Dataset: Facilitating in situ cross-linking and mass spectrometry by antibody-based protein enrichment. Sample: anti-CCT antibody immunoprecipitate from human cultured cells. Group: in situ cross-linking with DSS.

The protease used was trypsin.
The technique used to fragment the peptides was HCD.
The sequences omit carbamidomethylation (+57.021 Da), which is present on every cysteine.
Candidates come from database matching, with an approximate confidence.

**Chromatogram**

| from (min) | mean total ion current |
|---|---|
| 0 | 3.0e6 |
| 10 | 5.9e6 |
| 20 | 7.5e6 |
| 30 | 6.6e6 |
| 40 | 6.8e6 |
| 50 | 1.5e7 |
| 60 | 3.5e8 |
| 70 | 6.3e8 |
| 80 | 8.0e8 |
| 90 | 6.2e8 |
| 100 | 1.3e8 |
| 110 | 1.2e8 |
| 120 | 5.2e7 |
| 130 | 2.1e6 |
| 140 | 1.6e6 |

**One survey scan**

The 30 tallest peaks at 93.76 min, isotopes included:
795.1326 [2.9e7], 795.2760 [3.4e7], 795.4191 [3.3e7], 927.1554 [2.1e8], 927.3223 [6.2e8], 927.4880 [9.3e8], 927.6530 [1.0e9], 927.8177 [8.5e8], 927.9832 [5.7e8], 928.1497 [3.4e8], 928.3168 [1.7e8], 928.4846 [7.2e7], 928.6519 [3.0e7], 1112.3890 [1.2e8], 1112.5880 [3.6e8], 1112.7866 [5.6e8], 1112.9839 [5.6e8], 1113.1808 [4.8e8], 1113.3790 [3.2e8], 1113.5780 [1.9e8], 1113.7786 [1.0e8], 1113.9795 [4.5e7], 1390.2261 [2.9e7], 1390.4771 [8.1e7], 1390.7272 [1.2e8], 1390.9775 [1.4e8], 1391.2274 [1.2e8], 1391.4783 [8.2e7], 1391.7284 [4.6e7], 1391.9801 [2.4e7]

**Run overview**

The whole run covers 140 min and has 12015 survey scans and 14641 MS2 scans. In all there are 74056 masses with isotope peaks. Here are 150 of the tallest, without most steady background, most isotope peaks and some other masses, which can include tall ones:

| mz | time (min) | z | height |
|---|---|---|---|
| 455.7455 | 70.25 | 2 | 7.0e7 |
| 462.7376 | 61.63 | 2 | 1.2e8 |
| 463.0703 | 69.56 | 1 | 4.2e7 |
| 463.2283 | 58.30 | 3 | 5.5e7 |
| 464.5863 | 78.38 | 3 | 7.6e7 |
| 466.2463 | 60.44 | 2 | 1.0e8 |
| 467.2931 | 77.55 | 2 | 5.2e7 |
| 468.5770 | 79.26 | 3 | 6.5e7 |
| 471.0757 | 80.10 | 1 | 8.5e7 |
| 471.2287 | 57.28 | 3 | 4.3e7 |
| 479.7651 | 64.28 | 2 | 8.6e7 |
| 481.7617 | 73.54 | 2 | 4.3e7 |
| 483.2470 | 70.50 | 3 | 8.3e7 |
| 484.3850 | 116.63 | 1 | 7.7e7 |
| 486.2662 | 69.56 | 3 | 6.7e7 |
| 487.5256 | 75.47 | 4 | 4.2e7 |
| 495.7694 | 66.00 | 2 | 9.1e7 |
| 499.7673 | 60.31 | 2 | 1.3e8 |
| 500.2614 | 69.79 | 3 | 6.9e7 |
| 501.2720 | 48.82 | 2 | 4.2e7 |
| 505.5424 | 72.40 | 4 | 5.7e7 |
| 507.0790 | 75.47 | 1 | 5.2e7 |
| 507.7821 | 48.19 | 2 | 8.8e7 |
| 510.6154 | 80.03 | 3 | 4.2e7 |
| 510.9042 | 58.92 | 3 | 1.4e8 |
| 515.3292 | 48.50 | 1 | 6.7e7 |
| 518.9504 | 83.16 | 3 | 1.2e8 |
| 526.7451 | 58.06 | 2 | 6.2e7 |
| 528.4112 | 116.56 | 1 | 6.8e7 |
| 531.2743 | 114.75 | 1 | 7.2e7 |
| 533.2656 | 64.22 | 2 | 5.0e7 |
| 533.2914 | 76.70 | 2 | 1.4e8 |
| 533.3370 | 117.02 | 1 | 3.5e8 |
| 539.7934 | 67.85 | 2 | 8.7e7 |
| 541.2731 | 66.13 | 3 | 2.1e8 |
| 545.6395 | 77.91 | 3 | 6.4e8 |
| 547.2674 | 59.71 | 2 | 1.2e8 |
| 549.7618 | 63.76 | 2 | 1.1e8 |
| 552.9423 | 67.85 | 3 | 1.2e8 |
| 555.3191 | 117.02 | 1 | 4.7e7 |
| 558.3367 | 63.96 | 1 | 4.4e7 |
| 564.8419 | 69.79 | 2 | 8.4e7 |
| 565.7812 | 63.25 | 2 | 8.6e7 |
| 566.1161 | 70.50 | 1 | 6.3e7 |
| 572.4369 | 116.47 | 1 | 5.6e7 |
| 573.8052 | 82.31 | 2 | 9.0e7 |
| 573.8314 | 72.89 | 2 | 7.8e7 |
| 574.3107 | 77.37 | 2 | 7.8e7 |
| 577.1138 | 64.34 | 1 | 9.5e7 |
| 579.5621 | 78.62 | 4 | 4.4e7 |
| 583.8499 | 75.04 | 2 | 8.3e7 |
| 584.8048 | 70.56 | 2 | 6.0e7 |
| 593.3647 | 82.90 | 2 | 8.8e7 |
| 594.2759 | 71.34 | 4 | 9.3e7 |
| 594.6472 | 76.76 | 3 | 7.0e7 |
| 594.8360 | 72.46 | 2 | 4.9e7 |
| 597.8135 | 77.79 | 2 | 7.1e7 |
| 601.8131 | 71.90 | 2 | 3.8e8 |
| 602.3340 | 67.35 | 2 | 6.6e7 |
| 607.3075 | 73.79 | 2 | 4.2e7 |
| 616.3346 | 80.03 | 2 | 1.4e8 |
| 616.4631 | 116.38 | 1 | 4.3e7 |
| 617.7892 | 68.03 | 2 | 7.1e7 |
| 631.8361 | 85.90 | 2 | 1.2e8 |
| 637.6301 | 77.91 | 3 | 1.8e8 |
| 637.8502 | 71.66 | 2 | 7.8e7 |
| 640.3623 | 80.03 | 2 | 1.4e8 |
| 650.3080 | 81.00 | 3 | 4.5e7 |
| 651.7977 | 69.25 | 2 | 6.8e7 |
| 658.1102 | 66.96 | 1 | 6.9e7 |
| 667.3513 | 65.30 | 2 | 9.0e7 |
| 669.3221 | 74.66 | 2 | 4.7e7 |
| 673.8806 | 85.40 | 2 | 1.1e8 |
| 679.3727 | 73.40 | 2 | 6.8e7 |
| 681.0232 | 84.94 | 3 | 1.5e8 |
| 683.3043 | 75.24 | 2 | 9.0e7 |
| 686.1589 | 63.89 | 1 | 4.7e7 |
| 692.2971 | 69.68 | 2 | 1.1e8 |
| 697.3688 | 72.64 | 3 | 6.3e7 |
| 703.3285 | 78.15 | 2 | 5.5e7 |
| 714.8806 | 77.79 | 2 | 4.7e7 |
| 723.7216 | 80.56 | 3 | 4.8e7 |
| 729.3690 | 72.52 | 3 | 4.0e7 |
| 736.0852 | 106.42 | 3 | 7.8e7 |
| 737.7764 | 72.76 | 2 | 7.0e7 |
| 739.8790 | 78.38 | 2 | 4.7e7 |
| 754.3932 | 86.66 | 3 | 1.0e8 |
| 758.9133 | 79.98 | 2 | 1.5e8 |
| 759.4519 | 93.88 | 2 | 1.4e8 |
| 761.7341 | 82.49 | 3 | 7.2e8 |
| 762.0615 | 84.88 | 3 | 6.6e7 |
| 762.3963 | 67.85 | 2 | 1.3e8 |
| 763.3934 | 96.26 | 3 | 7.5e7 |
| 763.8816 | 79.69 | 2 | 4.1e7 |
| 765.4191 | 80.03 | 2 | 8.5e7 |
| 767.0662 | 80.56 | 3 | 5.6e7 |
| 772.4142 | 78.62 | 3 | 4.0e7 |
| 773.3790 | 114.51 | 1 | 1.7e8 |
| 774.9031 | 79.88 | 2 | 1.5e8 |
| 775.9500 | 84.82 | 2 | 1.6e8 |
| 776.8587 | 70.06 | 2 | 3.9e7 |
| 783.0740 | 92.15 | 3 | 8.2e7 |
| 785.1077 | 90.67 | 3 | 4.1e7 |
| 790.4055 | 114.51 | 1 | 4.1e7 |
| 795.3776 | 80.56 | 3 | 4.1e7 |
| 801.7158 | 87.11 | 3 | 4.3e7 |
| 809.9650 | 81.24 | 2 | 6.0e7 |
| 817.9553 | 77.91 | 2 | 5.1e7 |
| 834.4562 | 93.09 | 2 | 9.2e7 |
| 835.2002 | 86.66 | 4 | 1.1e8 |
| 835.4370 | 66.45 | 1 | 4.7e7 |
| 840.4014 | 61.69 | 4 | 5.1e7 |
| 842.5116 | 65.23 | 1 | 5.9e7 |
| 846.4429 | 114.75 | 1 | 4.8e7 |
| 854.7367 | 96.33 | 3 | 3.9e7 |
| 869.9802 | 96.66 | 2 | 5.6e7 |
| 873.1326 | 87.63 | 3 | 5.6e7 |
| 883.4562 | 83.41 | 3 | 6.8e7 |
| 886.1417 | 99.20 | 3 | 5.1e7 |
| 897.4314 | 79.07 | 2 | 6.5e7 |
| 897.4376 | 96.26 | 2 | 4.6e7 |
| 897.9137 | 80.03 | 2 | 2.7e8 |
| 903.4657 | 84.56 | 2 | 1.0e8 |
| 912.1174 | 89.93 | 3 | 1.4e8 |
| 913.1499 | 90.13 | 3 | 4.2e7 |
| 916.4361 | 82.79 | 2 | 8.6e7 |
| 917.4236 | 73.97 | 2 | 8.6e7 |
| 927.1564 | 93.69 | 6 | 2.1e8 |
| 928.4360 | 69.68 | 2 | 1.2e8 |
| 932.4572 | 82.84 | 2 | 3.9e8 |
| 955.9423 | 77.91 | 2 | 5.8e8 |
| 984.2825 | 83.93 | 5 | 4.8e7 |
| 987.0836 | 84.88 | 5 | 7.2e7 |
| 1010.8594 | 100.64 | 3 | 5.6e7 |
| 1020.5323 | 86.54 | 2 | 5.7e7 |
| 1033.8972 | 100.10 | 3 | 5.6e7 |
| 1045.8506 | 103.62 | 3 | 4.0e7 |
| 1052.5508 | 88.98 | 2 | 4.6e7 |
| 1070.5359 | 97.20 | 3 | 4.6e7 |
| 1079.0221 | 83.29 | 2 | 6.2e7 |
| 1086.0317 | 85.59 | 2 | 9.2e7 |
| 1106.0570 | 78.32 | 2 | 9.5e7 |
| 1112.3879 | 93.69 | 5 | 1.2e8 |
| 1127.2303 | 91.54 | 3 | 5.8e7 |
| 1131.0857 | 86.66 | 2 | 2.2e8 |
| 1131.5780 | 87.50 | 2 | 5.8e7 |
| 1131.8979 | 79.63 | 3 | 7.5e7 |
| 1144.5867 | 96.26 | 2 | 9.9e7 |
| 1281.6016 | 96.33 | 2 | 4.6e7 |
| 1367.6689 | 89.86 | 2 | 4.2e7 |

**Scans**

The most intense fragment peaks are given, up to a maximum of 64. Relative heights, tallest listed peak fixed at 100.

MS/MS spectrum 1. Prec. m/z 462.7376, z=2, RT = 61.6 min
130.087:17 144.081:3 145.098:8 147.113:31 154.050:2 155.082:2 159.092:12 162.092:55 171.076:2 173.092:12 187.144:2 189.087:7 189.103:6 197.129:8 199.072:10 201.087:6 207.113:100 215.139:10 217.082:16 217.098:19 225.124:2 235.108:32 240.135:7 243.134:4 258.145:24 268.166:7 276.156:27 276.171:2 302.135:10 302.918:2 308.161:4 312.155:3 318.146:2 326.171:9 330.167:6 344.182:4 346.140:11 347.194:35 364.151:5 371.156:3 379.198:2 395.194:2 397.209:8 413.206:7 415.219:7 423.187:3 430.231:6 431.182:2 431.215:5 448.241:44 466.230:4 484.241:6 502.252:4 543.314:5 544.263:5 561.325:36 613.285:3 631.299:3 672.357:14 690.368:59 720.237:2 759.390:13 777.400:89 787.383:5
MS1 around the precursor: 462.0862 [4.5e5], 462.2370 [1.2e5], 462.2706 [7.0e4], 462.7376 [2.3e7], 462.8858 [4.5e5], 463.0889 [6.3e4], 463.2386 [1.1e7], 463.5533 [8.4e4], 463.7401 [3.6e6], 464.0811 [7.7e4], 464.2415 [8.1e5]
Interpretation: FSELTAEK
Certainty: confident
Alternatives: -
Marked peaks: 130.087 [y1-17]; 145.098 [internal-TA-28]; 147.113 [y1]; 155.082 [internal-TA-18]; 173.092 [internal-TA]; 187.144 [internal-LT-28]; 189.087 [internal-SE-28]; 197.129 [internal-LT-18]; 199.072 [internal-SE-18]; 201.087 [internal-AE]; 207.113 [a2]; 215.139 [internal-LT]; 217.082 [internal-SE]; 217.098 [b2-18]; 225.124 [internal-EL-18]; 235.108 [b2]; 243.134 [internal-EL]; 258.145 [y2-18]; 276.156 [y2]; 302.135 [internal-TAE]; 326.171 [internal-ELT-18]; 330.167 [y3-17]; 344.182 [internal-ELT]; 346.140 [b3-18]; 347.194 [y3]; 364.151 [b3]; 415.219 [internal-ELTA]; 430.231 [y4-18]; 431.215 [y4-17]; 448.241 [y4]; 543.314 [y5-18]; 561.325 [y5]; 672.357 [y6-18]; 690.368 [y6]; 759.390 [y7-18]; 777.400 [y7]

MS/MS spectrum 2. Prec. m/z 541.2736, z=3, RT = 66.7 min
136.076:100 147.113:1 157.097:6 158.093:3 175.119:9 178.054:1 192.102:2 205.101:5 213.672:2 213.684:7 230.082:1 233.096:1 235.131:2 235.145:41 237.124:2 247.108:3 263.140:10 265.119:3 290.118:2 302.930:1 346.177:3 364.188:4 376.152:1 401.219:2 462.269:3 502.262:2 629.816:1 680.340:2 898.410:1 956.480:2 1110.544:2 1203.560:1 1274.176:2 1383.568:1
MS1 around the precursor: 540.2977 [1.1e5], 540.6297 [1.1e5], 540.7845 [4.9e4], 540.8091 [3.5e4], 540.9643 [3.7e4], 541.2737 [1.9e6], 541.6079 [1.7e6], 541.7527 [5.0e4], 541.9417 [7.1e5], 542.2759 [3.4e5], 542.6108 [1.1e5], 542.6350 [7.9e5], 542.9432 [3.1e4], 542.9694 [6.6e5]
Interpretation: VYTMGPPREELSSR
Certainty: probable
Alternatives: -
Marked peaks: 136.076 [immonium Y]; 158.093 [y1-17]; 175.119 [y1]; 205.101 [internal-TM-28]; 233.096 [internal-TM]; 235.145 [a2]; 237.124 [internal-YT-28]; 247.108 [internal-YT-18]; 263.140 [b2]; 265.119 [internal-YT]; 290.118 [internal-TMG]; 346.177 [b3-18]; 364.188 [b3]; 462.269 [y4]; 629.816 [y11^2+]; 680.340 [y12^2+]; 956.480 [y8-17]

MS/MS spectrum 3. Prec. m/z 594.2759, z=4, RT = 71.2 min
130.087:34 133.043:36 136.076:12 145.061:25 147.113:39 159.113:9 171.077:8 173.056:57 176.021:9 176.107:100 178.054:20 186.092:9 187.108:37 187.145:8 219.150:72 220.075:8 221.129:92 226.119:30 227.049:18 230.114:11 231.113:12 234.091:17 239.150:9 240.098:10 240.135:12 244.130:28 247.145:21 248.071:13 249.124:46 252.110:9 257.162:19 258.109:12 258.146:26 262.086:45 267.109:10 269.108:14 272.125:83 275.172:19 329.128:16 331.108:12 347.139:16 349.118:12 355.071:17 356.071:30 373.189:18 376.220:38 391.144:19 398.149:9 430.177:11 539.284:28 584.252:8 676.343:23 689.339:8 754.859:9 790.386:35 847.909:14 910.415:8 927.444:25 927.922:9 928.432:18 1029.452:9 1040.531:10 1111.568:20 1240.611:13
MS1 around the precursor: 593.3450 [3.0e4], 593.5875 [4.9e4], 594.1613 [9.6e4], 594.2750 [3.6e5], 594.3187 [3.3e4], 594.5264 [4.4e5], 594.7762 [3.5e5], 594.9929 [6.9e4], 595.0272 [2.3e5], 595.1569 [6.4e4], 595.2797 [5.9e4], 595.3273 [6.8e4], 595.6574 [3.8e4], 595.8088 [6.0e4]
Interpretation: GDVFTCSVMHEALHNHYTQK
Certainty: confident
Alternatives: -
Marked peaks: 130.087 [y1-17]; 133.043 [immonium C(cam)]; 136.076 [immonium Y]; 145.061 [a2]; 147.113 [y1]; 159.113 [internal-SV-28]; 173.056 [b2]; 187.108 [internal-SV]; 219.150 [internal-VF-28]; 220.075 [internal-CS-28]; 221.129 [internal-FT-28]; 226.119 [y5^3+]; 230.114 [internal-TQ]; 231.113 [internal-FT-18]; 234.091 [internal-TC-28]; 244.130 [a3]; 247.145 [internal-VF]; 248.071 [internal-CS]; 249.124 [internal-FT]; 252.110 [internal-HN]; 257.162 [y2-18]; 258.146 [y2-17]; 262.086 [internal-TC]; 267.109 [internal-HE]; 269.108 [internal-MH]; 272.125 [b3]; 275.172 [y2]; 329.128 [internal-CSV-18]; 331.108 [internal-TCS-18]; 347.139 [internal-CSV]; 349.118 [internal-TCS]; 376.220 [y3]; 398.149 [internal-MHE]; 539.284 [y4]; 676.343 [y5]; 689.339 [y11^2+]; 754.859 [y12^2+]; 790.386 [y6]; 847.909 [y14^2+]; 910.415 [y7-17]; 927.444 [y7]; 927.922 [y15^2+]; 928.432 [y15^2+ isotope]; 1040.531 [y8]; 1111.568 [y9]; 1240.611 [y10]

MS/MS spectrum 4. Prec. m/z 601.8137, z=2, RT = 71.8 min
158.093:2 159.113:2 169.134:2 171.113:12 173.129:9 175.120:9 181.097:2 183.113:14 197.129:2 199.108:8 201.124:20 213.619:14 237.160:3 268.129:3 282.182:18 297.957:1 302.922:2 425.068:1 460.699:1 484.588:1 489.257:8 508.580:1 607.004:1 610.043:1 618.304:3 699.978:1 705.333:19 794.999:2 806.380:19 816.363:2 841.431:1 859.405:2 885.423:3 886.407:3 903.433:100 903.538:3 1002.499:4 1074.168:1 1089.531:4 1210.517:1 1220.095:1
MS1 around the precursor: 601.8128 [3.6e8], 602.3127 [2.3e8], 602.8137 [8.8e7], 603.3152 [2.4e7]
Interpretation: LSVPTSEWQR
Certainty: confident
Alternatives: -
Marked peaks: 158.093 [y1-17]; 169.134 [internal-VP-28]; 171.113 [internal-PT-28]; 173.129 [a2]; 175.120 [y1]; 181.097 [internal-PT-18]; 183.113 [b2-18]; 197.129 [internal-VP]; 199.108 [internal-PT]; 201.124 [b2]; 282.182 [b3-18]; 489.257 [y3]; 618.304 [y4]; 705.333 [y5]; 806.380 [y6]; 885.423 [y7-18]; 886.407 [y7-17]; 903.433 [y7]; 1002.499 [y8]; 1089.531 [y9]

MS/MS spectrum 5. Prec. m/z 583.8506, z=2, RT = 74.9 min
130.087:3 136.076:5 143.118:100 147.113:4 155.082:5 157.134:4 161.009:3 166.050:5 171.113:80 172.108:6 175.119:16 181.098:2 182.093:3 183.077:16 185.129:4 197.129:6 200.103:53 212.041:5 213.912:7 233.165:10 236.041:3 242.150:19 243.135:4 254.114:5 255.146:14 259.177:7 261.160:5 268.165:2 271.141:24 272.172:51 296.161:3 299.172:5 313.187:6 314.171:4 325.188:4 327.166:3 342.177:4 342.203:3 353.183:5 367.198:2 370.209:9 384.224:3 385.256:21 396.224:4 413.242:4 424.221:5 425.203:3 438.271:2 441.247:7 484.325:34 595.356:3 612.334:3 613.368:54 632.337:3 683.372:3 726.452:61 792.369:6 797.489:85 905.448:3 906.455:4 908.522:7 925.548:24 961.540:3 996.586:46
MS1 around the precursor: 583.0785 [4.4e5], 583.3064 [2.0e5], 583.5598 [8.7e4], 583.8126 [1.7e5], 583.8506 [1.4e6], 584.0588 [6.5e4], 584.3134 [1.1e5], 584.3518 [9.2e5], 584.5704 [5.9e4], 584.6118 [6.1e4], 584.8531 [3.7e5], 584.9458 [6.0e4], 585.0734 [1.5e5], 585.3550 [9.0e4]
Interpretation: AVAQALEVIPR
Certainty: confident
Alternatives: -
Marked peaks: 143.118 [a2]; 157.134 [internal-AL-28]; 171.113 [b2]; 172.108 [internal-AQ-28]; 175.119 [y1]; 185.129 [internal-AL]; 200.103 [internal-AQ]; 242.150 [b3]; 243.135 [internal-LE]; 255.146 [y2-17]; 271.141 [internal-AQA]; 272.172 [y2]; 296.161 [internal-ALE-18]; 299.172 [internal-VAQ]; 313.187 [internal-QAL]; 314.171 [internal-ALE]; 342.203 [internal-LEV]; 353.183 [b4-17]; 370.209 [b4]; 384.224 [internal-AQAL]; 385.256 [y3]; 413.242 [internal-ALEV]; 424.221 [b5-17]; 441.247 [b5]; 484.325 [y4]; 595.356 [y5-18]; 613.368 [y5]; 683.372 [b7]; 726.452 [y6]; 797.489 [y7]; 908.522 [y8-17]; 925.548 [y8]; 996.586 [y9]

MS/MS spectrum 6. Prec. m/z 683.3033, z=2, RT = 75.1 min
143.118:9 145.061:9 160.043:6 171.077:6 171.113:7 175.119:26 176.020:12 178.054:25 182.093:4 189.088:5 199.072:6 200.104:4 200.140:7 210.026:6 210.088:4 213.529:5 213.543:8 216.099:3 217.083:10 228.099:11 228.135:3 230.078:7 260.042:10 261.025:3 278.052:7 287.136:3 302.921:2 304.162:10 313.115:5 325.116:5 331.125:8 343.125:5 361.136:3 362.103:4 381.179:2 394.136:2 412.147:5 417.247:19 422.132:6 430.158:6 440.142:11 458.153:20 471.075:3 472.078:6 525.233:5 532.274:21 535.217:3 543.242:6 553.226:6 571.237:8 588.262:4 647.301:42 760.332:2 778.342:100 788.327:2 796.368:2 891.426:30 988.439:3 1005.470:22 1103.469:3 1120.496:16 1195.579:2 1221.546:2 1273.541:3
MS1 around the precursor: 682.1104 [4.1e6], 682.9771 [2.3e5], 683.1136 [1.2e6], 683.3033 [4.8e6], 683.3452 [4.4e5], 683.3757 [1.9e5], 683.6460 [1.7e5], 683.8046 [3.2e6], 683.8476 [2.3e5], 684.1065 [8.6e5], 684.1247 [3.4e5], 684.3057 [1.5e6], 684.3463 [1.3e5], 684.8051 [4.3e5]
Interpretation: GSTDNLMDDIER
Certainty: confident
Alternatives: -
Marked peaks: 145.061 [b2]; 171.077 [internal-ST-18]; 175.119 [y1]; 189.088 [internal-ST]; 199.072 [internal-TD-18]; 200.140 [internal-NL-28]; 217.083 [internal-TD]; 228.099 [b3-18]; 228.135 [internal-NL]; 230.078 [internal-DN]; 287.136 [y2-17]; 304.162 [y2]; 313.115 [internal-TDN-18]; 331.125 [internal-TDN]; 343.125 [b4-18]; 361.136 [b4]; 362.103 [internal-MDD]; 417.247 [y3]; 458.153 [b5-17]; 532.274 [y4]; 571.237 [b6-17]; 588.262 [b6]; 647.301 [y5]; 760.332 [y6-18]; 778.342 [y6]; 891.426 [y7]; 988.439 [y8-17]; 1005.470 [y8]; 1103.469 [y9-17]; 1120.496 [y9]; 1221.546 [y10]

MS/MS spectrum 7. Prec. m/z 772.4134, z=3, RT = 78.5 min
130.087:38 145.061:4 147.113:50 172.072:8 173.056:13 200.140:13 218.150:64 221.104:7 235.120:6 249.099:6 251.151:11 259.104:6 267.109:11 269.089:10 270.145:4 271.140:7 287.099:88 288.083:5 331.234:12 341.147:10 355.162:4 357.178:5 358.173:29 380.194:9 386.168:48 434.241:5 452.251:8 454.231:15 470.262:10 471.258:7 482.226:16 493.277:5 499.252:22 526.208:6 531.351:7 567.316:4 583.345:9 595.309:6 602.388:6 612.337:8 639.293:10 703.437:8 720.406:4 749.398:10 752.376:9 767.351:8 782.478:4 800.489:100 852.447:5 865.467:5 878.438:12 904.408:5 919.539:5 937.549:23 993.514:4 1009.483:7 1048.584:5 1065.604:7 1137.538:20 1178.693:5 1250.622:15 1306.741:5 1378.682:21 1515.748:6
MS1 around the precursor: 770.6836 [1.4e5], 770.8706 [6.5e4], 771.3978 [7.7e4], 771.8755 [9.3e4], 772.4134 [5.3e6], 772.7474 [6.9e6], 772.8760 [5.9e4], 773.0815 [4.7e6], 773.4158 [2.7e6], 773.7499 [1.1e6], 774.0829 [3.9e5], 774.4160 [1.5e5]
Interpretation: DGNVLLHEMQIQHPTASLIAK
Certainty: confident
Alternatives: -
Marked peaks: 130.087 [y1-17]; 145.061 [a2]; 147.113 [y1]; 172.072 [internal-GN]; 173.056 [b2]; 200.140 [y2-18]; 218.150 [y2]; 235.120 [internal-HP]; 249.099 [internal-HE-18]; 251.151 [internal-LH]; 259.104 [a3]; 267.109 [internal-HE]; 269.089 [b3-18]; 270.145 [internal-PTA]; 271.140 [internal-GNV]; 287.099 [b3]; 331.234 [y3]; 357.178 [internal-PTAS]; 358.173 [a4]; 380.194 [internal-LHE]; 386.168 [b4]; 470.262 [internal-PTASL]; 471.258 [a5]; 482.226 [b5-17]; 493.277 [internal-LLHE]; 499.252 [b5]; 526.208 [internal-HEMQ]; 531.351 [y5]; 583.345 [internal-PTASLI]; 595.309 [b6-17]; 602.388 [y6]; 612.337 [b6]; 703.437 [y7]; 749.398 [b7]; 782.478 [y8-18]; 800.489 [y8]; 852.447 [y15^2+]; 878.438 [b8]; 919.539 [y9-18]; 937.549 [y9]; 1009.483 [b9]; 1048.584 [y10-17]; 1065.604 [y10]; 1137.538 [b10]; 1178.693 [y11]; 1250.622 [b11]; 1306.741 [y12]; 1378.682 [b12]; 1515.748 [b13]

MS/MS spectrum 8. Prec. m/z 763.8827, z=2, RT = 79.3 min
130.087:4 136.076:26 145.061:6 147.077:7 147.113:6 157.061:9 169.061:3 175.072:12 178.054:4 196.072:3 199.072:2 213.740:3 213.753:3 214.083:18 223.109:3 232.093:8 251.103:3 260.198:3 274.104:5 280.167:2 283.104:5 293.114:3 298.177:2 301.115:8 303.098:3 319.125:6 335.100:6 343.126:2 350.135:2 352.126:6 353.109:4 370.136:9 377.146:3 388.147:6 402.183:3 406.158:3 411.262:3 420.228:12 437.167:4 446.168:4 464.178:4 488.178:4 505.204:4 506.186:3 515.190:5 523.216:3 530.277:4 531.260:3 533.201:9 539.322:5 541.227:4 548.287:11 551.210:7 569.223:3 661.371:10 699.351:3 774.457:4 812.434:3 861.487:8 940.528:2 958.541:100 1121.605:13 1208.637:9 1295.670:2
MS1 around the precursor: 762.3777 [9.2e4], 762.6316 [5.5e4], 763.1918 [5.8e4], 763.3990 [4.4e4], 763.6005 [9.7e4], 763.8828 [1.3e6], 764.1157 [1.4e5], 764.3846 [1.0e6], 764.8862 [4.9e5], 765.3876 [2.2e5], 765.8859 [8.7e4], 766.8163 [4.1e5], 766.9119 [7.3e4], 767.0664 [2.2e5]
Interpretation: SSGSSYPSLLQCLK
Certainty: confident
Alternatives: -
Marked peaks: 130.087 [y1-17]; 136.076 [immonium Y]; 145.061 [internal-SG]; 147.077 [a2]; 147.113 [y1]; 157.061 [b2-18]; 175.072 [b2]; 214.083 [b3-18]; 223.109 [internal-SY-28]; 232.093 [b3]; 251.103 [internal-SY]; 260.198 [y2]; 280.167 [internal-PSL-18]; 298.177 [internal-PSL]; 301.115 [b4-18]; 319.125 [b4]; 388.147 [b5-18]; 402.183 [internal-LQC]; 406.158 [b5]; 411.262 [internal-PSLL]; 420.228 [y3]; 530.277 [y4-18]; 531.260 [y4-17]; 539.322 [internal-PSLLQ]; 541.227 [a6]; 548.287 [y4]; 551.210 [b6-18]; 569.223 [b6]; 661.371 [y5]; 699.351 [internal-PSLLQC]; 774.457 [y6]; 861.487 [y7]; 940.528 [y8-18]; 958.541 [y8]; 1121.605 [y9]; 1208.637 [y10]; 1295.670 [y11]

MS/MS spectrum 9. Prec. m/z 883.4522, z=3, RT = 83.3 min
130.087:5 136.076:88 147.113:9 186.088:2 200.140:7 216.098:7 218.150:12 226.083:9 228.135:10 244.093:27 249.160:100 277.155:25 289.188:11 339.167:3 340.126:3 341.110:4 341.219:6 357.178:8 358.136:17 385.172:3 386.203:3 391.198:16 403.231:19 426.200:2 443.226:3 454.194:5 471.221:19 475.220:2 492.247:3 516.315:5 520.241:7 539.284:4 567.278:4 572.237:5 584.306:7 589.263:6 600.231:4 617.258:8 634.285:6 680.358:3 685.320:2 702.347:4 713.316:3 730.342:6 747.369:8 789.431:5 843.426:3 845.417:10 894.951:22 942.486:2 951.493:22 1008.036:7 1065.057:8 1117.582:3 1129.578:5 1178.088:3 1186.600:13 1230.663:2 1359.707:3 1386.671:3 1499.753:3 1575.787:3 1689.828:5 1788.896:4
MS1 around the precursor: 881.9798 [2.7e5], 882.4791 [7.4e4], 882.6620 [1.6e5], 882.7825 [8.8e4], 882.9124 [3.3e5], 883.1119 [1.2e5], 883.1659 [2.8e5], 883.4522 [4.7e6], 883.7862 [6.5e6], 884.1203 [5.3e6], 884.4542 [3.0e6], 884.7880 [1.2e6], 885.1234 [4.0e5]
Interpretation: YINENLIVNTDELGRDCLINAAK
Certainty: confident
Alternatives: -
Marked peaks: 130.087 [y1-17]; 136.076 [immonium Y]; 147.113 [y1]; 186.088 [internal-NA]; 200.140 [y2-18]; 216.098 [internal-NT]; 218.150 [y2]; 226.083 [internal-NE-18]; 228.135 [internal-IN]; 244.093 [internal-NE]; 249.160 [a2]; 277.155 [b2]; 289.188 [y3]; 339.167 [internal-INE-18]; 340.126 [internal-NEN-18]; 341.219 [internal-NLI]; 357.178 [internal-INE]; 358.136 [internal-NEN]; 386.203 [y4-17]; 391.198 [b3]; 403.231 [y4]; 471.221 [internal-INEN]; 492.247 [a4]; 516.315 [y5]; 520.241 [b4]; 617.258 [b5-17]; 634.285 [b5]; 680.358 [y12^2+]; 730.342 [b6-17]; 747.369 [b6]; 789.431 [y7]; 843.426 [b7-17]; 845.417 [y15^2+]; 894.951 [y16^2+]; 942.486 [b8-17]; 951.493 [y17^2+]; 1008.036 [y18^2+]; 1065.057 [y19^2+]; 1117.582 [y10]; 1129.578 [y20^2+]; 1178.088 [y21-17^2+]; 1186.600 [y21^2+]; 1230.663 [y11]; 1359.707 [y12]; 1575.787 [y14]; 1689.828 [y15]; 1788.896 [y16]

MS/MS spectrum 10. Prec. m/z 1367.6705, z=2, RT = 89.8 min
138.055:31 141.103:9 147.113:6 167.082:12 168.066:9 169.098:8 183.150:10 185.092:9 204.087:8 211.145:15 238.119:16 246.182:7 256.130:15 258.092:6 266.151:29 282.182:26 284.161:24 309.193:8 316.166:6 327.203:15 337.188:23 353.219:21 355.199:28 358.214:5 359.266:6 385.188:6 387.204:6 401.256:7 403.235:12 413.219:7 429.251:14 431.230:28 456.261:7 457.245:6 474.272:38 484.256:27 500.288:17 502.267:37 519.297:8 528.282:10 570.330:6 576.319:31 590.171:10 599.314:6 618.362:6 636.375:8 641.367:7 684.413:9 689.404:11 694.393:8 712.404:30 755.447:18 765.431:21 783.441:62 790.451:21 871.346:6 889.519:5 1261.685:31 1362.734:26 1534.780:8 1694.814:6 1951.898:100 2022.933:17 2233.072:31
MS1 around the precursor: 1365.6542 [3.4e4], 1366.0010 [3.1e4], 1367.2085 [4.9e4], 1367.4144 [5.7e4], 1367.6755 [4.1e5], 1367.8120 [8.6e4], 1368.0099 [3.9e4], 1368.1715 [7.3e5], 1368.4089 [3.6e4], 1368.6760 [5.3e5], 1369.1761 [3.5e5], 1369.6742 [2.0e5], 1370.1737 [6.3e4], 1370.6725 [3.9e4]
Interpretation: APSVFPLAPCCGDTPSSTVTLGCLVK
Certainty: confident
Alternatives: -
Marked peaks: 141.103 [a2]; 147.113 [y1]; 167.082 [internal-PS-18]; 169.098 [b2]; 183.150 [internal-PL-28]; 185.092 [internal-PS]; 211.145 [internal-PL]; 238.119 [b3-18]; 246.182 [y2]; 256.130 [b3]; 258.092 [internal-PC]; 266.151 [internal-PSV-18]; 282.182 [internal-PLA]; 284.161 [internal-PSV]; 327.203 [a4]; 337.188 [b4-18]; 355.199 [b4]; 358.214 [internal-FPL]; 359.266 [y3]; 429.251 [internal-FPLA]; 431.230 [internal-PSVF]; 474.272 [a5]; 484.256 [b5-18]; 502.267 [b5]; 519.297 [y4]; 528.282 [internal-PSVFP]; 576.319 [y5]; 590.171 [internal-PCCGD]; 599.314 [b6]; 641.367 [internal-PSVFPL]; 684.413 [a7]; 689.404 [y6]; 694.393 [b7-18]; 712.404 [b7]; 755.447 [a8]; 765.431 [b8-18]; 783.441 [b8]; 790.451 [y7]; 889.519 [y8]; 1261.685 [y12]; 1362.734 [y13]; 1534.780 [y15]; 1694.814 [y16]; 1951.898 [y18]; 2022.933 [y19]; 2233.072 [y21]

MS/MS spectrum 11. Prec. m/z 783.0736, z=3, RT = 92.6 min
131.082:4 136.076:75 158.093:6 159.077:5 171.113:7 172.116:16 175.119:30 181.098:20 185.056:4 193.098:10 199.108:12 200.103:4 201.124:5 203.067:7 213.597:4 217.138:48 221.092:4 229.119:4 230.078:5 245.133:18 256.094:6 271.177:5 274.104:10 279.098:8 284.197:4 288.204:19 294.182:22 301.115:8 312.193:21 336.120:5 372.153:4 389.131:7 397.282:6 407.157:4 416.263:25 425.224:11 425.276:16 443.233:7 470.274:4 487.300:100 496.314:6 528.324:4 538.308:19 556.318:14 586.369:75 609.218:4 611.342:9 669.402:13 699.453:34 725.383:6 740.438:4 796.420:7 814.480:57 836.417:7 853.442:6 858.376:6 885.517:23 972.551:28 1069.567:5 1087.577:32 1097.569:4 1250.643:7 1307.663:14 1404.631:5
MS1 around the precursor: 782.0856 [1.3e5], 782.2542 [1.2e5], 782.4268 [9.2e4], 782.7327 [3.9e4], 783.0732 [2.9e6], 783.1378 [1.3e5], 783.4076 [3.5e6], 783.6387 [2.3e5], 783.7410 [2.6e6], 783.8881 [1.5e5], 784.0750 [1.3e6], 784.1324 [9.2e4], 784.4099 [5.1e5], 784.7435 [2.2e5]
Interpretation: MLPTIIADNAGYDSADLVAQLR
Certainty: confident
Alternatives: -
Marked peaks: 131.082 [internal-SA-28]; 136.076 [immonium Y]; 158.093 [y1-17]; 159.077 [internal-SA]; 171.113 [internal-VA]; 175.119 [y1]; 181.098 [internal-PT-18]; 185.056 [internal-DS-18]; 193.098 [internal-GY-28]; 199.108 [internal-PT]; 200.103 [internal-AQ]; 201.124 [internal-DL-28]; 203.067 [internal-DS]; 217.138 [a2]; 221.092 [internal-GY]; 229.119 [internal-DL]; 230.078 [internal-DN]; 245.133 [b2]; 256.094 [internal-DSA-18]; 271.177 [y2-17]; 274.104 [internal-DSA]; 279.098 [internal-YD]; 284.197 [internal-LVA]; 288.204 [y2]; 294.182 [internal-LPT-18]; 301.115 [internal-ADN]; 312.193 [internal-LPT]; 336.120 [internal-GYD]; 372.153 [internal-ADNA]; 389.131 [internal-DSAD]; 407.157 [internal-AGYD]; 416.263 [y3]; 425.224 [b4-18]; 425.276 [internal-LPTI]; 443.233 [b4]; 470.274 [y4-17]; 487.300 [y4]; 496.314 [internal-PTIIA]; 528.324 [a5]; 538.308 [b5-18]; 556.318 [b5]; 586.369 [y5]; 611.342 [internal-PTIIAD]; 669.402 [b6]; 699.453 [y6]; 740.438 [b7]; 814.480 [y7]; 885.517 [y8]; 972.551 [y9]; 1069.567 [y10-18]; 1087.577 [y10]; 1097.569 [b11]; 1250.643 [y11]; 1307.663 [y12]

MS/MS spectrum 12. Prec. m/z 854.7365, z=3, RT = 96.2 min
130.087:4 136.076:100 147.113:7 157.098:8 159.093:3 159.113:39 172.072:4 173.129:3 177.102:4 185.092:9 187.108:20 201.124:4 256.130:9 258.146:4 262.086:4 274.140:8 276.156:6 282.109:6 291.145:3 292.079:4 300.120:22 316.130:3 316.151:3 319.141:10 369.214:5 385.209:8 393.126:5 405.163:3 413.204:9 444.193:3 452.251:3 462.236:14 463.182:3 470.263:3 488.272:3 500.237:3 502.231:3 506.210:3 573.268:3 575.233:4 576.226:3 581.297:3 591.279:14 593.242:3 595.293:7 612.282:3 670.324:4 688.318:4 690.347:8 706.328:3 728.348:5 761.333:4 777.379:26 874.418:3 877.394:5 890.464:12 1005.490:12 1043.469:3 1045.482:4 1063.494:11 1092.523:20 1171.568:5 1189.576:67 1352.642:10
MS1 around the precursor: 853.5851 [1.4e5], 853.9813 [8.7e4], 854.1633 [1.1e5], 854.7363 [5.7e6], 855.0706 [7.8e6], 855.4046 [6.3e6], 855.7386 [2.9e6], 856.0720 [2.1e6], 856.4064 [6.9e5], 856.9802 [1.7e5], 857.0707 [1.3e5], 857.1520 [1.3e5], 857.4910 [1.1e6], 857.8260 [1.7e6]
Interpretation: SVSLTCMINGFYPSDISVEWEK
Certainty: confident
Alternatives: -
Marked peaks: 130.087 [y1-17]; 136.076 [immonium Y]; 147.113 [y1]; 157.098 [internal-PS-28]; 159.093 [immonium W]; 159.113 [a2]; 172.072 [internal-NG]; 173.129 [internal-SL-28]; 185.092 [internal-PS]; 187.108 [b2]; 201.124 [internal-SL]; 256.130 [b3-18]; 258.146 [y2-18]; 262.086 [internal-TC]; 274.140 [b3]; 276.156 [y2]; 282.109 [internal-PSD-18]; 292.079 [internal-CM]; 300.120 [internal-PSD]; 316.130 [internal-EW]; 316.151 [internal-SDI]; 319.141 [internal-NGF]; 369.214 [b4-18]; 393.126 [internal-TCM]; 405.163 [internal-CMI]; 413.204 [internal-PSDI]; 462.236 [y3]; 463.182 [internal-YPSD]; 470.263 [b5-18]; 488.272 [b5]; 500.237 [internal-PSDIS]; 502.231 [internal-SVEW]; 506.210 [internal-LTCM]; 573.268 [y4-18]; 591.279 [y4]; 595.293 [y10^2+]; 690.347 [y5]; 761.333 [b7-18]; 777.379 [y6]; 874.418 [b8-18]; 890.464 [y7]; 1005.490 [y8]; 1045.482 [b10-18]; 1063.494 [b10]; 1092.523 [y9]; 1171.568 [y10-18]; 1189.576 [y10]; 1352.642 [y11]

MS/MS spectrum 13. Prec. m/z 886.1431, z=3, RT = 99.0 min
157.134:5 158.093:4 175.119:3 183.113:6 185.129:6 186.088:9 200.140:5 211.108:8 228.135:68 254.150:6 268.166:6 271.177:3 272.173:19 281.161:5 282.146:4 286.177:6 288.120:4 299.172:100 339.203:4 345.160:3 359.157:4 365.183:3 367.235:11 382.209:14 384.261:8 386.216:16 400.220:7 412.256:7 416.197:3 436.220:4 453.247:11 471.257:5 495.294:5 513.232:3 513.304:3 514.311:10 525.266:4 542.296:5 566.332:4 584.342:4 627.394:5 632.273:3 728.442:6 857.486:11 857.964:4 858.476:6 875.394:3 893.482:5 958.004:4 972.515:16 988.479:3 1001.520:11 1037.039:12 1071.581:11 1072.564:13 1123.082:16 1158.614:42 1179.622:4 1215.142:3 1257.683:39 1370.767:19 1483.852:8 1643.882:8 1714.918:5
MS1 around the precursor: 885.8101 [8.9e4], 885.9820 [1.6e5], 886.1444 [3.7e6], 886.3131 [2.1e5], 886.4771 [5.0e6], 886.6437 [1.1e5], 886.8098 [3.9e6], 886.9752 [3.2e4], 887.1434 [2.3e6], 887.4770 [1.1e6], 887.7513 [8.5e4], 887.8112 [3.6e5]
Interpretation: INALTAASEAACLIVSVDETIKNPR
Certainty: confident
Alternatives: -
Marked peaks: 157.134 [internal-AL-28]; 158.093 [y1-17]; 175.119 [y1]; 185.129 [internal-AL]; 186.088 [internal-NA]; 200.140 [a2]; 211.108 [b2-17]; 228.135 [b2]; 268.166 [internal-ALT-18]; 271.177 [a3]; 272.173 [y2]; 281.161 [b3-18]; 282.146 [b3-17]; 286.177 [internal-ALT]; 288.120 [internal-ASE]; 299.172 [b3]; 345.160 [internal-ACL]; 359.157 [internal-AASE]; 384.261 [a4]; 386.216 [y3]; 400.220 [internal-NALT]; 412.256 [b4]; 416.197 [internal-AACL]; 495.294 [b5-18]; 513.304 [b5]; 514.311 [y4]; 566.332 [b6-18]; 584.342 [b6]; 627.394 [y5]; 728.442 [y6]; 857.486 [y7]; 857.964 [y15^2+]; 893.482 [y16^2+]; 958.004 [y17^2+]; 972.515 [y8]; 1001.520 [y18^2+]; 1037.039 [y19^2+]; 1071.581 [y9]; 1072.564 [y20^2+]; 1123.082 [y21^2+]; 1158.614 [y10]; 1179.622 [y22^2+]; 1215.142 [y23^2+]; 1257.683 [y11]; 1370.767 [y12]; 1483.852 [y13]; 1643.882 [y14]; 1714.918 [y15]

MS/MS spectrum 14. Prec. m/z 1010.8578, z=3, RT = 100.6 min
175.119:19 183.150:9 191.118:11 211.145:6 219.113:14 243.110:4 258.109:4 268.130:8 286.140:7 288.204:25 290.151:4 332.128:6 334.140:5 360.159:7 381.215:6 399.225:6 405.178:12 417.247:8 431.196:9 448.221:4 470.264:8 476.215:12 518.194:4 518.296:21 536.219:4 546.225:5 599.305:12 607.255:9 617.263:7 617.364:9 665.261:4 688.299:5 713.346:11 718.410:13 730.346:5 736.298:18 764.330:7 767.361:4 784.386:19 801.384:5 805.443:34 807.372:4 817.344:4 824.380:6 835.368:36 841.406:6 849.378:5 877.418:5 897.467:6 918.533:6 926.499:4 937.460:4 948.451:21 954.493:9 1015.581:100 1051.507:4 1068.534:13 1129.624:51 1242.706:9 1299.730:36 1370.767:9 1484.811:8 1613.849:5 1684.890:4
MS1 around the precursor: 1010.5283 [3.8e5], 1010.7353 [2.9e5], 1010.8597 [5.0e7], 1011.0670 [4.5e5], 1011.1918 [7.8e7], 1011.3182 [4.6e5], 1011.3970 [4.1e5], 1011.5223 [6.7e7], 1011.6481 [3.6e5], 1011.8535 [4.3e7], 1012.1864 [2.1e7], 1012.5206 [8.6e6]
Interpretation: AFADAMEVIPSTLAENAGLNPISTVTELR
Certainty: confident
Alternatives: -
Marked peaks: 175.119 [y1]; 183.150 [internal-IP-28]; 191.118 [a2]; 211.145 [internal-IP]; 219.113 [b2]; 243.110 [internal-NAG]; 258.109 [internal-ADA]; 268.130 [internal-PST-18]; 286.140 [internal-PST]; 288.204 [y2]; 290.151 [b3]; 332.128 [internal-AME]; 334.140 [internal-FAD]; 360.159 [internal-MEV]; 399.225 [internal-IPST]; 405.178 [b4]; 417.247 [y3]; 431.196 [internal-AMEV]; 448.221 [a5]; 470.264 [internal-PSTLA]; 476.215 [b5]; 518.296 [y4]; 599.305 [internal-PSTLAE]; 607.255 [b6]; 617.364 [y5]; 718.410 [y6]; 736.298 [b7]; 805.443 [y7]; 807.372 [a8]; 835.368 [b8]; 918.533 [y8]; 948.451 [b9]; 1015.581 [y9]; 1129.624 [y10]; 1242.706 [y11]; 1299.730 [y12]; 1370.767 [y13]; 1484.811 [y14]; 1613.849 [y15]; 1684.890 [y16]

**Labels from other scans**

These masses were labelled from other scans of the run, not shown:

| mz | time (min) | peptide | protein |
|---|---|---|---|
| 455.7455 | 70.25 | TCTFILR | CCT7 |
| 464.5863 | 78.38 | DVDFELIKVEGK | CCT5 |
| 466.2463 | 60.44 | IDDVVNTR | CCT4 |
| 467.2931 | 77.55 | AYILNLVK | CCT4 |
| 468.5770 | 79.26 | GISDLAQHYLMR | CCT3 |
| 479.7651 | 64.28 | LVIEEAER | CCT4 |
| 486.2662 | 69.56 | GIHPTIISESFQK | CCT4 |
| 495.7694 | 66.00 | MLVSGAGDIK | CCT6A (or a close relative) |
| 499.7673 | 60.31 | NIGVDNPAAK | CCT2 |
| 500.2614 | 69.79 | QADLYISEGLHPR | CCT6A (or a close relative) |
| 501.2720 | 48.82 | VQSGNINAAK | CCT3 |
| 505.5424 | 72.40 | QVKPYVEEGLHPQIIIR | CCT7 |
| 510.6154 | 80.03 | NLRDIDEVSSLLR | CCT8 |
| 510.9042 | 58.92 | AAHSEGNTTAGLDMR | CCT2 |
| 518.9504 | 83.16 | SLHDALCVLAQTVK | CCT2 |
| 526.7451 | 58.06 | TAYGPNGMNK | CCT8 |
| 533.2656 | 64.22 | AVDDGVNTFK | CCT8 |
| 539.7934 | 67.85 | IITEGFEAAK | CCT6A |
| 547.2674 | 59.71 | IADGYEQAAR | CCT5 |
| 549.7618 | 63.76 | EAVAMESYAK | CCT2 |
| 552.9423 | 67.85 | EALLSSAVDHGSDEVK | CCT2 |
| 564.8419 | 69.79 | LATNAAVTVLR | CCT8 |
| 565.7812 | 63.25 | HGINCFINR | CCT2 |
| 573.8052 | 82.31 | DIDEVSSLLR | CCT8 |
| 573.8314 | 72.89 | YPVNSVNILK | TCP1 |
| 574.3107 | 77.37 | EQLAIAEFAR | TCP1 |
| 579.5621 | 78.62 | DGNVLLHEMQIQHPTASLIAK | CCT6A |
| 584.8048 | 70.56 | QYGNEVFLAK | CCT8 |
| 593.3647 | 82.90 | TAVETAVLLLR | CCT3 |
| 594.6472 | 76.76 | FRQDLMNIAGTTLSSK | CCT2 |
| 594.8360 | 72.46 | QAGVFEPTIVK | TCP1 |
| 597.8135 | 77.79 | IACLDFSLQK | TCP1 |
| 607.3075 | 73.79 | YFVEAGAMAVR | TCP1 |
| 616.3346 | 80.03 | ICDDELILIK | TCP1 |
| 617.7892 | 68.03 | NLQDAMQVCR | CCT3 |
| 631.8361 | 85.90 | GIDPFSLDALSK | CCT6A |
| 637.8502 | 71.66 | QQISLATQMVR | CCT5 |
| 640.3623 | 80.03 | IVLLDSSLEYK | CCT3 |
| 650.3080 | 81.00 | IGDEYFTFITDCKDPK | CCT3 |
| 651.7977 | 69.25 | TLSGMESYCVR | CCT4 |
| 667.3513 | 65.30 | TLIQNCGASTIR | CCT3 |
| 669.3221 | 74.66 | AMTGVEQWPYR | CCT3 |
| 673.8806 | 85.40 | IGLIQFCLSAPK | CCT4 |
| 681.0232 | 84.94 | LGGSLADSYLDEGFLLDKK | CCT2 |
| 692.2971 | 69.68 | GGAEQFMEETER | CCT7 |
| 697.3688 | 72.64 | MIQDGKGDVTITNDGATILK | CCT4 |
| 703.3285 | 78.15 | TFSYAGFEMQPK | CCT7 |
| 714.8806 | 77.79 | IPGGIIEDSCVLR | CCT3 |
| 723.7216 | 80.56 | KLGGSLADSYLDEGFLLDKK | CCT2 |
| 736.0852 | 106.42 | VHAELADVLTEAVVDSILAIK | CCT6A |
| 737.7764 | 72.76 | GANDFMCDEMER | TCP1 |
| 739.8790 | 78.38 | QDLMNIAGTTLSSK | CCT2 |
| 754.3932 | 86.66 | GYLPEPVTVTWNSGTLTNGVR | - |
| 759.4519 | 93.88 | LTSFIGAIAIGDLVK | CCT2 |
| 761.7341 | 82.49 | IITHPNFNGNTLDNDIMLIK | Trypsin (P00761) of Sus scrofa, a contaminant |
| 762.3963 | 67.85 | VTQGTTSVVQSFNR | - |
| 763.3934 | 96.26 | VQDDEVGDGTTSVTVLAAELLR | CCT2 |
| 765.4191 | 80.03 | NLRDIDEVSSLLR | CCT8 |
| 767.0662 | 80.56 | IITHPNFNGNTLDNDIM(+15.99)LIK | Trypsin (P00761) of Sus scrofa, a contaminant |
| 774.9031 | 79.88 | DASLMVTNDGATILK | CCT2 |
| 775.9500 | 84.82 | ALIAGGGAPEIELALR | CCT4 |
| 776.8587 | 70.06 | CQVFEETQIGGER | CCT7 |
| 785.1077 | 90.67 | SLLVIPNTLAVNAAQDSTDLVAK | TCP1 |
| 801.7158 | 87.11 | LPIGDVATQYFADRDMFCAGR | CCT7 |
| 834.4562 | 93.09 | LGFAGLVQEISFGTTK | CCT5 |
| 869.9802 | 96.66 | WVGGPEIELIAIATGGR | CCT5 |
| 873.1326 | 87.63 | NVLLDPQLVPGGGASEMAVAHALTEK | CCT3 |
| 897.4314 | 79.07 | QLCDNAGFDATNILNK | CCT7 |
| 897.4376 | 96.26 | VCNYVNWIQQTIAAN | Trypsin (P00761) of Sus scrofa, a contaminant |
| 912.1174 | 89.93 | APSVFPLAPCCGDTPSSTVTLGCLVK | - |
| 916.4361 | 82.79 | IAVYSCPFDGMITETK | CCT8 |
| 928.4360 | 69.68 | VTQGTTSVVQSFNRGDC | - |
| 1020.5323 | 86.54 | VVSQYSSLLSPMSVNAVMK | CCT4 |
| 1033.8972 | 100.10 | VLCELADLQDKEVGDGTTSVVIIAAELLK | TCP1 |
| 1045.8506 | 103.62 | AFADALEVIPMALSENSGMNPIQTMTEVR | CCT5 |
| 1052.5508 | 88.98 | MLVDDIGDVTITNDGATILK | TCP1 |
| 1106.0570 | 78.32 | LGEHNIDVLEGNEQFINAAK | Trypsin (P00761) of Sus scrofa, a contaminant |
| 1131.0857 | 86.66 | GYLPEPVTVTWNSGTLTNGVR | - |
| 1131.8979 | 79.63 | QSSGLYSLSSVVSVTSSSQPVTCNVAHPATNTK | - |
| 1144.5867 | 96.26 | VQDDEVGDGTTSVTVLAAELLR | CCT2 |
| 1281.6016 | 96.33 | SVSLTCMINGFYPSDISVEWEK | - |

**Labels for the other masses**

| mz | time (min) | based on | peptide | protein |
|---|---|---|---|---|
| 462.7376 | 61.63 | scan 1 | FSELTAEK | CCT5 |
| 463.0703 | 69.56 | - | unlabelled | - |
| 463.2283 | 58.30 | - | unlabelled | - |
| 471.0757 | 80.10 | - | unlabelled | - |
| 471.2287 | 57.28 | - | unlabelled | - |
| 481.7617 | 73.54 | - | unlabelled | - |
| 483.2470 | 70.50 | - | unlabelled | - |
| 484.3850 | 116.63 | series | probably a PEG-type polymer or detergent, one of a series 44.026 Da apart in neutral mass | - |
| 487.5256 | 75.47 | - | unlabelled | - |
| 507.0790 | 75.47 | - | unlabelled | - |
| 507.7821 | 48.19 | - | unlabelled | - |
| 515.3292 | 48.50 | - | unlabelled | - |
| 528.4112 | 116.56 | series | probably a PEG-type polymer or detergent, one of a series 44.026 Da apart in neutral mass | - |
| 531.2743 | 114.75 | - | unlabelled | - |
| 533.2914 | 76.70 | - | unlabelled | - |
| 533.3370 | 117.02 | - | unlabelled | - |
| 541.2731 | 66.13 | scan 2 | VYTMGPPREELSSR | - |
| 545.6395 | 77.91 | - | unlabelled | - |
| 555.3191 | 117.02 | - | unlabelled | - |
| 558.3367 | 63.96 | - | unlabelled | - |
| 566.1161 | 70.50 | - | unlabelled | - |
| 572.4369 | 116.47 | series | probably a PEG-type polymer or detergent, one of a series 44.026 Da apart in neutral mass | - |
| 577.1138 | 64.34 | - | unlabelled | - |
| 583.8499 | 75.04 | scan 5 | AVAQALEVIPR | CCT3 |
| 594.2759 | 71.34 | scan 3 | GDVFTCSVMHEALHNHYTQK | - |
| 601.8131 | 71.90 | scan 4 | LSVPTSEWQR | - |
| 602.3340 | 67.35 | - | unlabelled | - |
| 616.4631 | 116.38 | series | probably a PEG-type polymer or detergent, one of a series 44.026 Da apart in neutral mass | - |
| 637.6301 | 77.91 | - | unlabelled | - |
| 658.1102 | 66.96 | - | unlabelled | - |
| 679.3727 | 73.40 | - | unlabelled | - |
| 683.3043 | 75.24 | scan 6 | GSTDNLMDDIER | CCT8 |
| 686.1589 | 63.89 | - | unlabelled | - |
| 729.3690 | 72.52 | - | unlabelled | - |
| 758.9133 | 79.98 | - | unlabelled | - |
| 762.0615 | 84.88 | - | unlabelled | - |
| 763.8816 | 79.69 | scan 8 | SSGSSYPSLLQCLK | Trypsin (P00761) of Sus scrofa, a contaminant |
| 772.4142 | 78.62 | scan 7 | DGNVLLHEMQIQHPTASLIAK | CCT6A |
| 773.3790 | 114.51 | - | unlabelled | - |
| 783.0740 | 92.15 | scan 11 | MLPTIIADNAGYDSADLVAQLR | CCT2 |
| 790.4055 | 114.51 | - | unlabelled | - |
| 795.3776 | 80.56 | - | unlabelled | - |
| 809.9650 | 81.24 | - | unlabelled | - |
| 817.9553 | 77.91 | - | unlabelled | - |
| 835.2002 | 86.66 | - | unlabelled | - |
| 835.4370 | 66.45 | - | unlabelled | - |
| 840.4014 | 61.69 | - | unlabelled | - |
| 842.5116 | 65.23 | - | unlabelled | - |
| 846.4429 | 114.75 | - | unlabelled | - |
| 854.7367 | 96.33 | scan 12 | SVSLTCMINGFYPSDISVEWEK | - |
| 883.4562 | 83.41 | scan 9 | YINENLIVNTDELGRDCLINAAK | TCP1 |
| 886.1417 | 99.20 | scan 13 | INALTAASEAACLIVSVDETIKNPR | CCT7 |
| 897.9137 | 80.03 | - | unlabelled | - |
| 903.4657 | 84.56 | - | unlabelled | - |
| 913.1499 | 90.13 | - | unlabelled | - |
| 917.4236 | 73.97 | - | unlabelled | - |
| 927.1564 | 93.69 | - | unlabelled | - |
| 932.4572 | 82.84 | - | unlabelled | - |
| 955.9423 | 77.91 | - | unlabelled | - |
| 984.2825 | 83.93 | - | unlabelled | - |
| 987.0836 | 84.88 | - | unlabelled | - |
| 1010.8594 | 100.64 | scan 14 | AFADAMEVIPSTLAENAGLNPISTVTELR | CCT4 |
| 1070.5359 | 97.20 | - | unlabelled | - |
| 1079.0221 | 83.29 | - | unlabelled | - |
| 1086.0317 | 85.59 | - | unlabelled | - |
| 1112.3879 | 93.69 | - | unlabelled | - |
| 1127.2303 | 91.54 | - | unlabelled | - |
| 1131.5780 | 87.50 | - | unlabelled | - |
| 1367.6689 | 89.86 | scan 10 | APSVFPLAPCCGDTPSSTVTLGCLVK | - |

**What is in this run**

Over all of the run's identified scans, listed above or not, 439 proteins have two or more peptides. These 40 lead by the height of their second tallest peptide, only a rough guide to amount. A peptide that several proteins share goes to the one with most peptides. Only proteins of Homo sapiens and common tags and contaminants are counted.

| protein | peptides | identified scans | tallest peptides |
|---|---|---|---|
| Trypsin (P00761, Sus scrofa), a common contaminant | 18 | 47 | 7.5e8 7.2e8 6.8e8 |
| T-complex protein 1 subunit beta (CCT2, P78371) | 46 | 205 | 2.4e8 1.9e8 1.5e8 |
| T-complex protein 1 subunit epsilon (CCT5, P48643) | 54 | 129 | 1.2e8 1.2e8 9.2e7 |
| T-complex protein 1 subunit zeta (CCT6A, P40227) | 34 | 79 | 1.3e8 1.2e8 9.1e7 |
| T-complex protein 1 subunit delta (CCT4, P50991) | 35 | 86 | 1.6e8 1.1e8 1.0e8 |
| T-complex protein 1 subunit theta (CCT8, P50990) | 45 | 89 | 1.5e8 1.0e8 9.0e7 |
| T-complex protein 1 subunit eta (CCT7, Q99832) | 46 | 102 | 1.1e8 9.0e7 7.0e7 |
| T-complex protein 1 subunit gamma (CCT3, P49368) | 42 | 88 | 1.4e8 9.0e7 9.0e7 |
| T-complex protein 1 subunit alpha (TCP1, P17987) | 40 | 101 | 1.4e8 8.3e7 7.8e7 |
| Tubulin alpha-1A chain (TUBA1A, Q71U36) (or a close relative) | 25 | 37 | 3.8e7 3.4e7 2.9e7 |
| Tubulin beta chain (TUBB, P07437) | 27 | 49 | 3.5e7 3.1e7 3.0e7 |
| Actin, cytoplasmic 1 (ACTB, P60709) | 22 | 33 | 2.4e7 2.3e7 2.0e7 |
| Tubulin alpha-1B chain (TUBA1B, P68363) (or a close relative) | 3 | 4 | 3.2e7 2.1e7 1.4e6 |
| Immunoglobulin G-binding protein A (spa, P38507, Staphylococcus aureus), a common contaminant | 23 | 34 | 3.3e7 2.0e7 5.7e6 |
| Heat shock protein HSP 90-alpha (HSP90AA1, P07900) | 34 | 43 | 2.7e7 1.9e7 1.6e7 |
| Programmed cell death protein 5 (PDCD5, O14737) | 5 | 5 | 1.6e7 1.4e7 8.6e6 |
| Heat shock cognate 71 kDa protein (HSPA8, P11142) | 24 | 31 | 1.5e7 1.3e7 1.0e7 |
| Histone H2B type 3-B (H2BC26, Q8N257) (or a close relative) | 2 | 2 | 1.3e7 1.3e7 |
| Albumin (ALB, P02769, Bos taurus), a common contaminant | 30 | 39 | 1.0e7 1.0e7 8.2e6 |
| Glyceraldehyde-3-phosphate dehydrogenase (GAPDH, P04406) | 11 | 15 | 1.4e7 9.1e6 6.6e6 |
| Elongation factor 1-alpha 1 (EEF1A1, P68104) (or a close relative) | 14 | 15 | 1.2e7 8.3e6 7.4e6 |
| Keratin, type II cytoskeletal 8 (KRT8, P05787) | 25 | 26 | 8.4e6 7.8e6 7.3e6 |
| Pyruvate kinase PKM (PKM, P14618) | 25 | 27 | 7.5e6 7.4e6 5.3e6 |
| Keratin, type I cytoskeletal 19 (KRT19, P08727) | 24 | 27 | 1.2e7 6.6e6 4.7e6 |
| Keratin, type I cytoskeletal 18 (KRT18, P05783) | 15 | 16 | 5.8e6 5.6e6 5.0e6 |
| Histone H4 (H4C1, P62805) | 6 | 6 | 1.4e7 5.6e6 4.5e6 |
| L-lactate dehydrogenase A chain (LDHA, P00338) | 18 | 20 | 1.1e7 5.5e6 4.4e6 |
| Alpha-enolase (ENO1, P06733) | 15 | 20 | 5.9e6 5.3e6 3.8e6 |
| Peroxiredoxin-1 (PRDX1, Q06830) | 8 | 10 | 5.2e6 4.9e6 3.5e6 |
| Protein ZNRD2 (ZNRD2, O60232) | 8 | 9 | 2.3e7 4.6e6 2.9e6 |
| Alpha-actinin-4 (ACTN4, O43707) | 25 | 26 | 5.6e6 4.4e6 2.6e6 |
| Heat shock 70 kDa protein 1A (HSPA1A, P0DMV8) | 20 | 23 | 4.3e6 4.3e6 4.1e6 |
| Tubulin beta-4B chain (TUBB4B, P68371) | 5 | 6 | 9.4e6 4.3e6 3.4e6 |
| Prefoldin subunit 2 (PFDN2, Q9UHV9) | 4 | 5 | 5.6e6 4.3e6 3.4e6 |
| Fructose-bisphosphate aldolase A (ALDOA, P04075) | 15 | 16 | 4.8e6 4.1e6 3.7e6 |
| Prefoldin subunit 3 (VBP1, P61758) | 8 | 9 | 8.3e6 4.1e6 3.9e6 |
| Heat shock protein HSP 90-beta (HSP90AB1, P08238) | 20 | 23 | 5.8e6 4.0e6 3.3e6 |
| Peptidyl-prolyl cis-trans isomerase A (PPIA, P62937) | 6 | 8 | 5.1e6 4.0e6 2.8e6 |
| Annexin A2 (ANXA2, P07355) | 14 | 17 | 4.1e6 3.9e6 3.9e6 |
| Keratin, type II cytoskeletal 7 (KRT7, P08729) | 19 | 19 | 3.9e6 3.8e6 3.0e6 |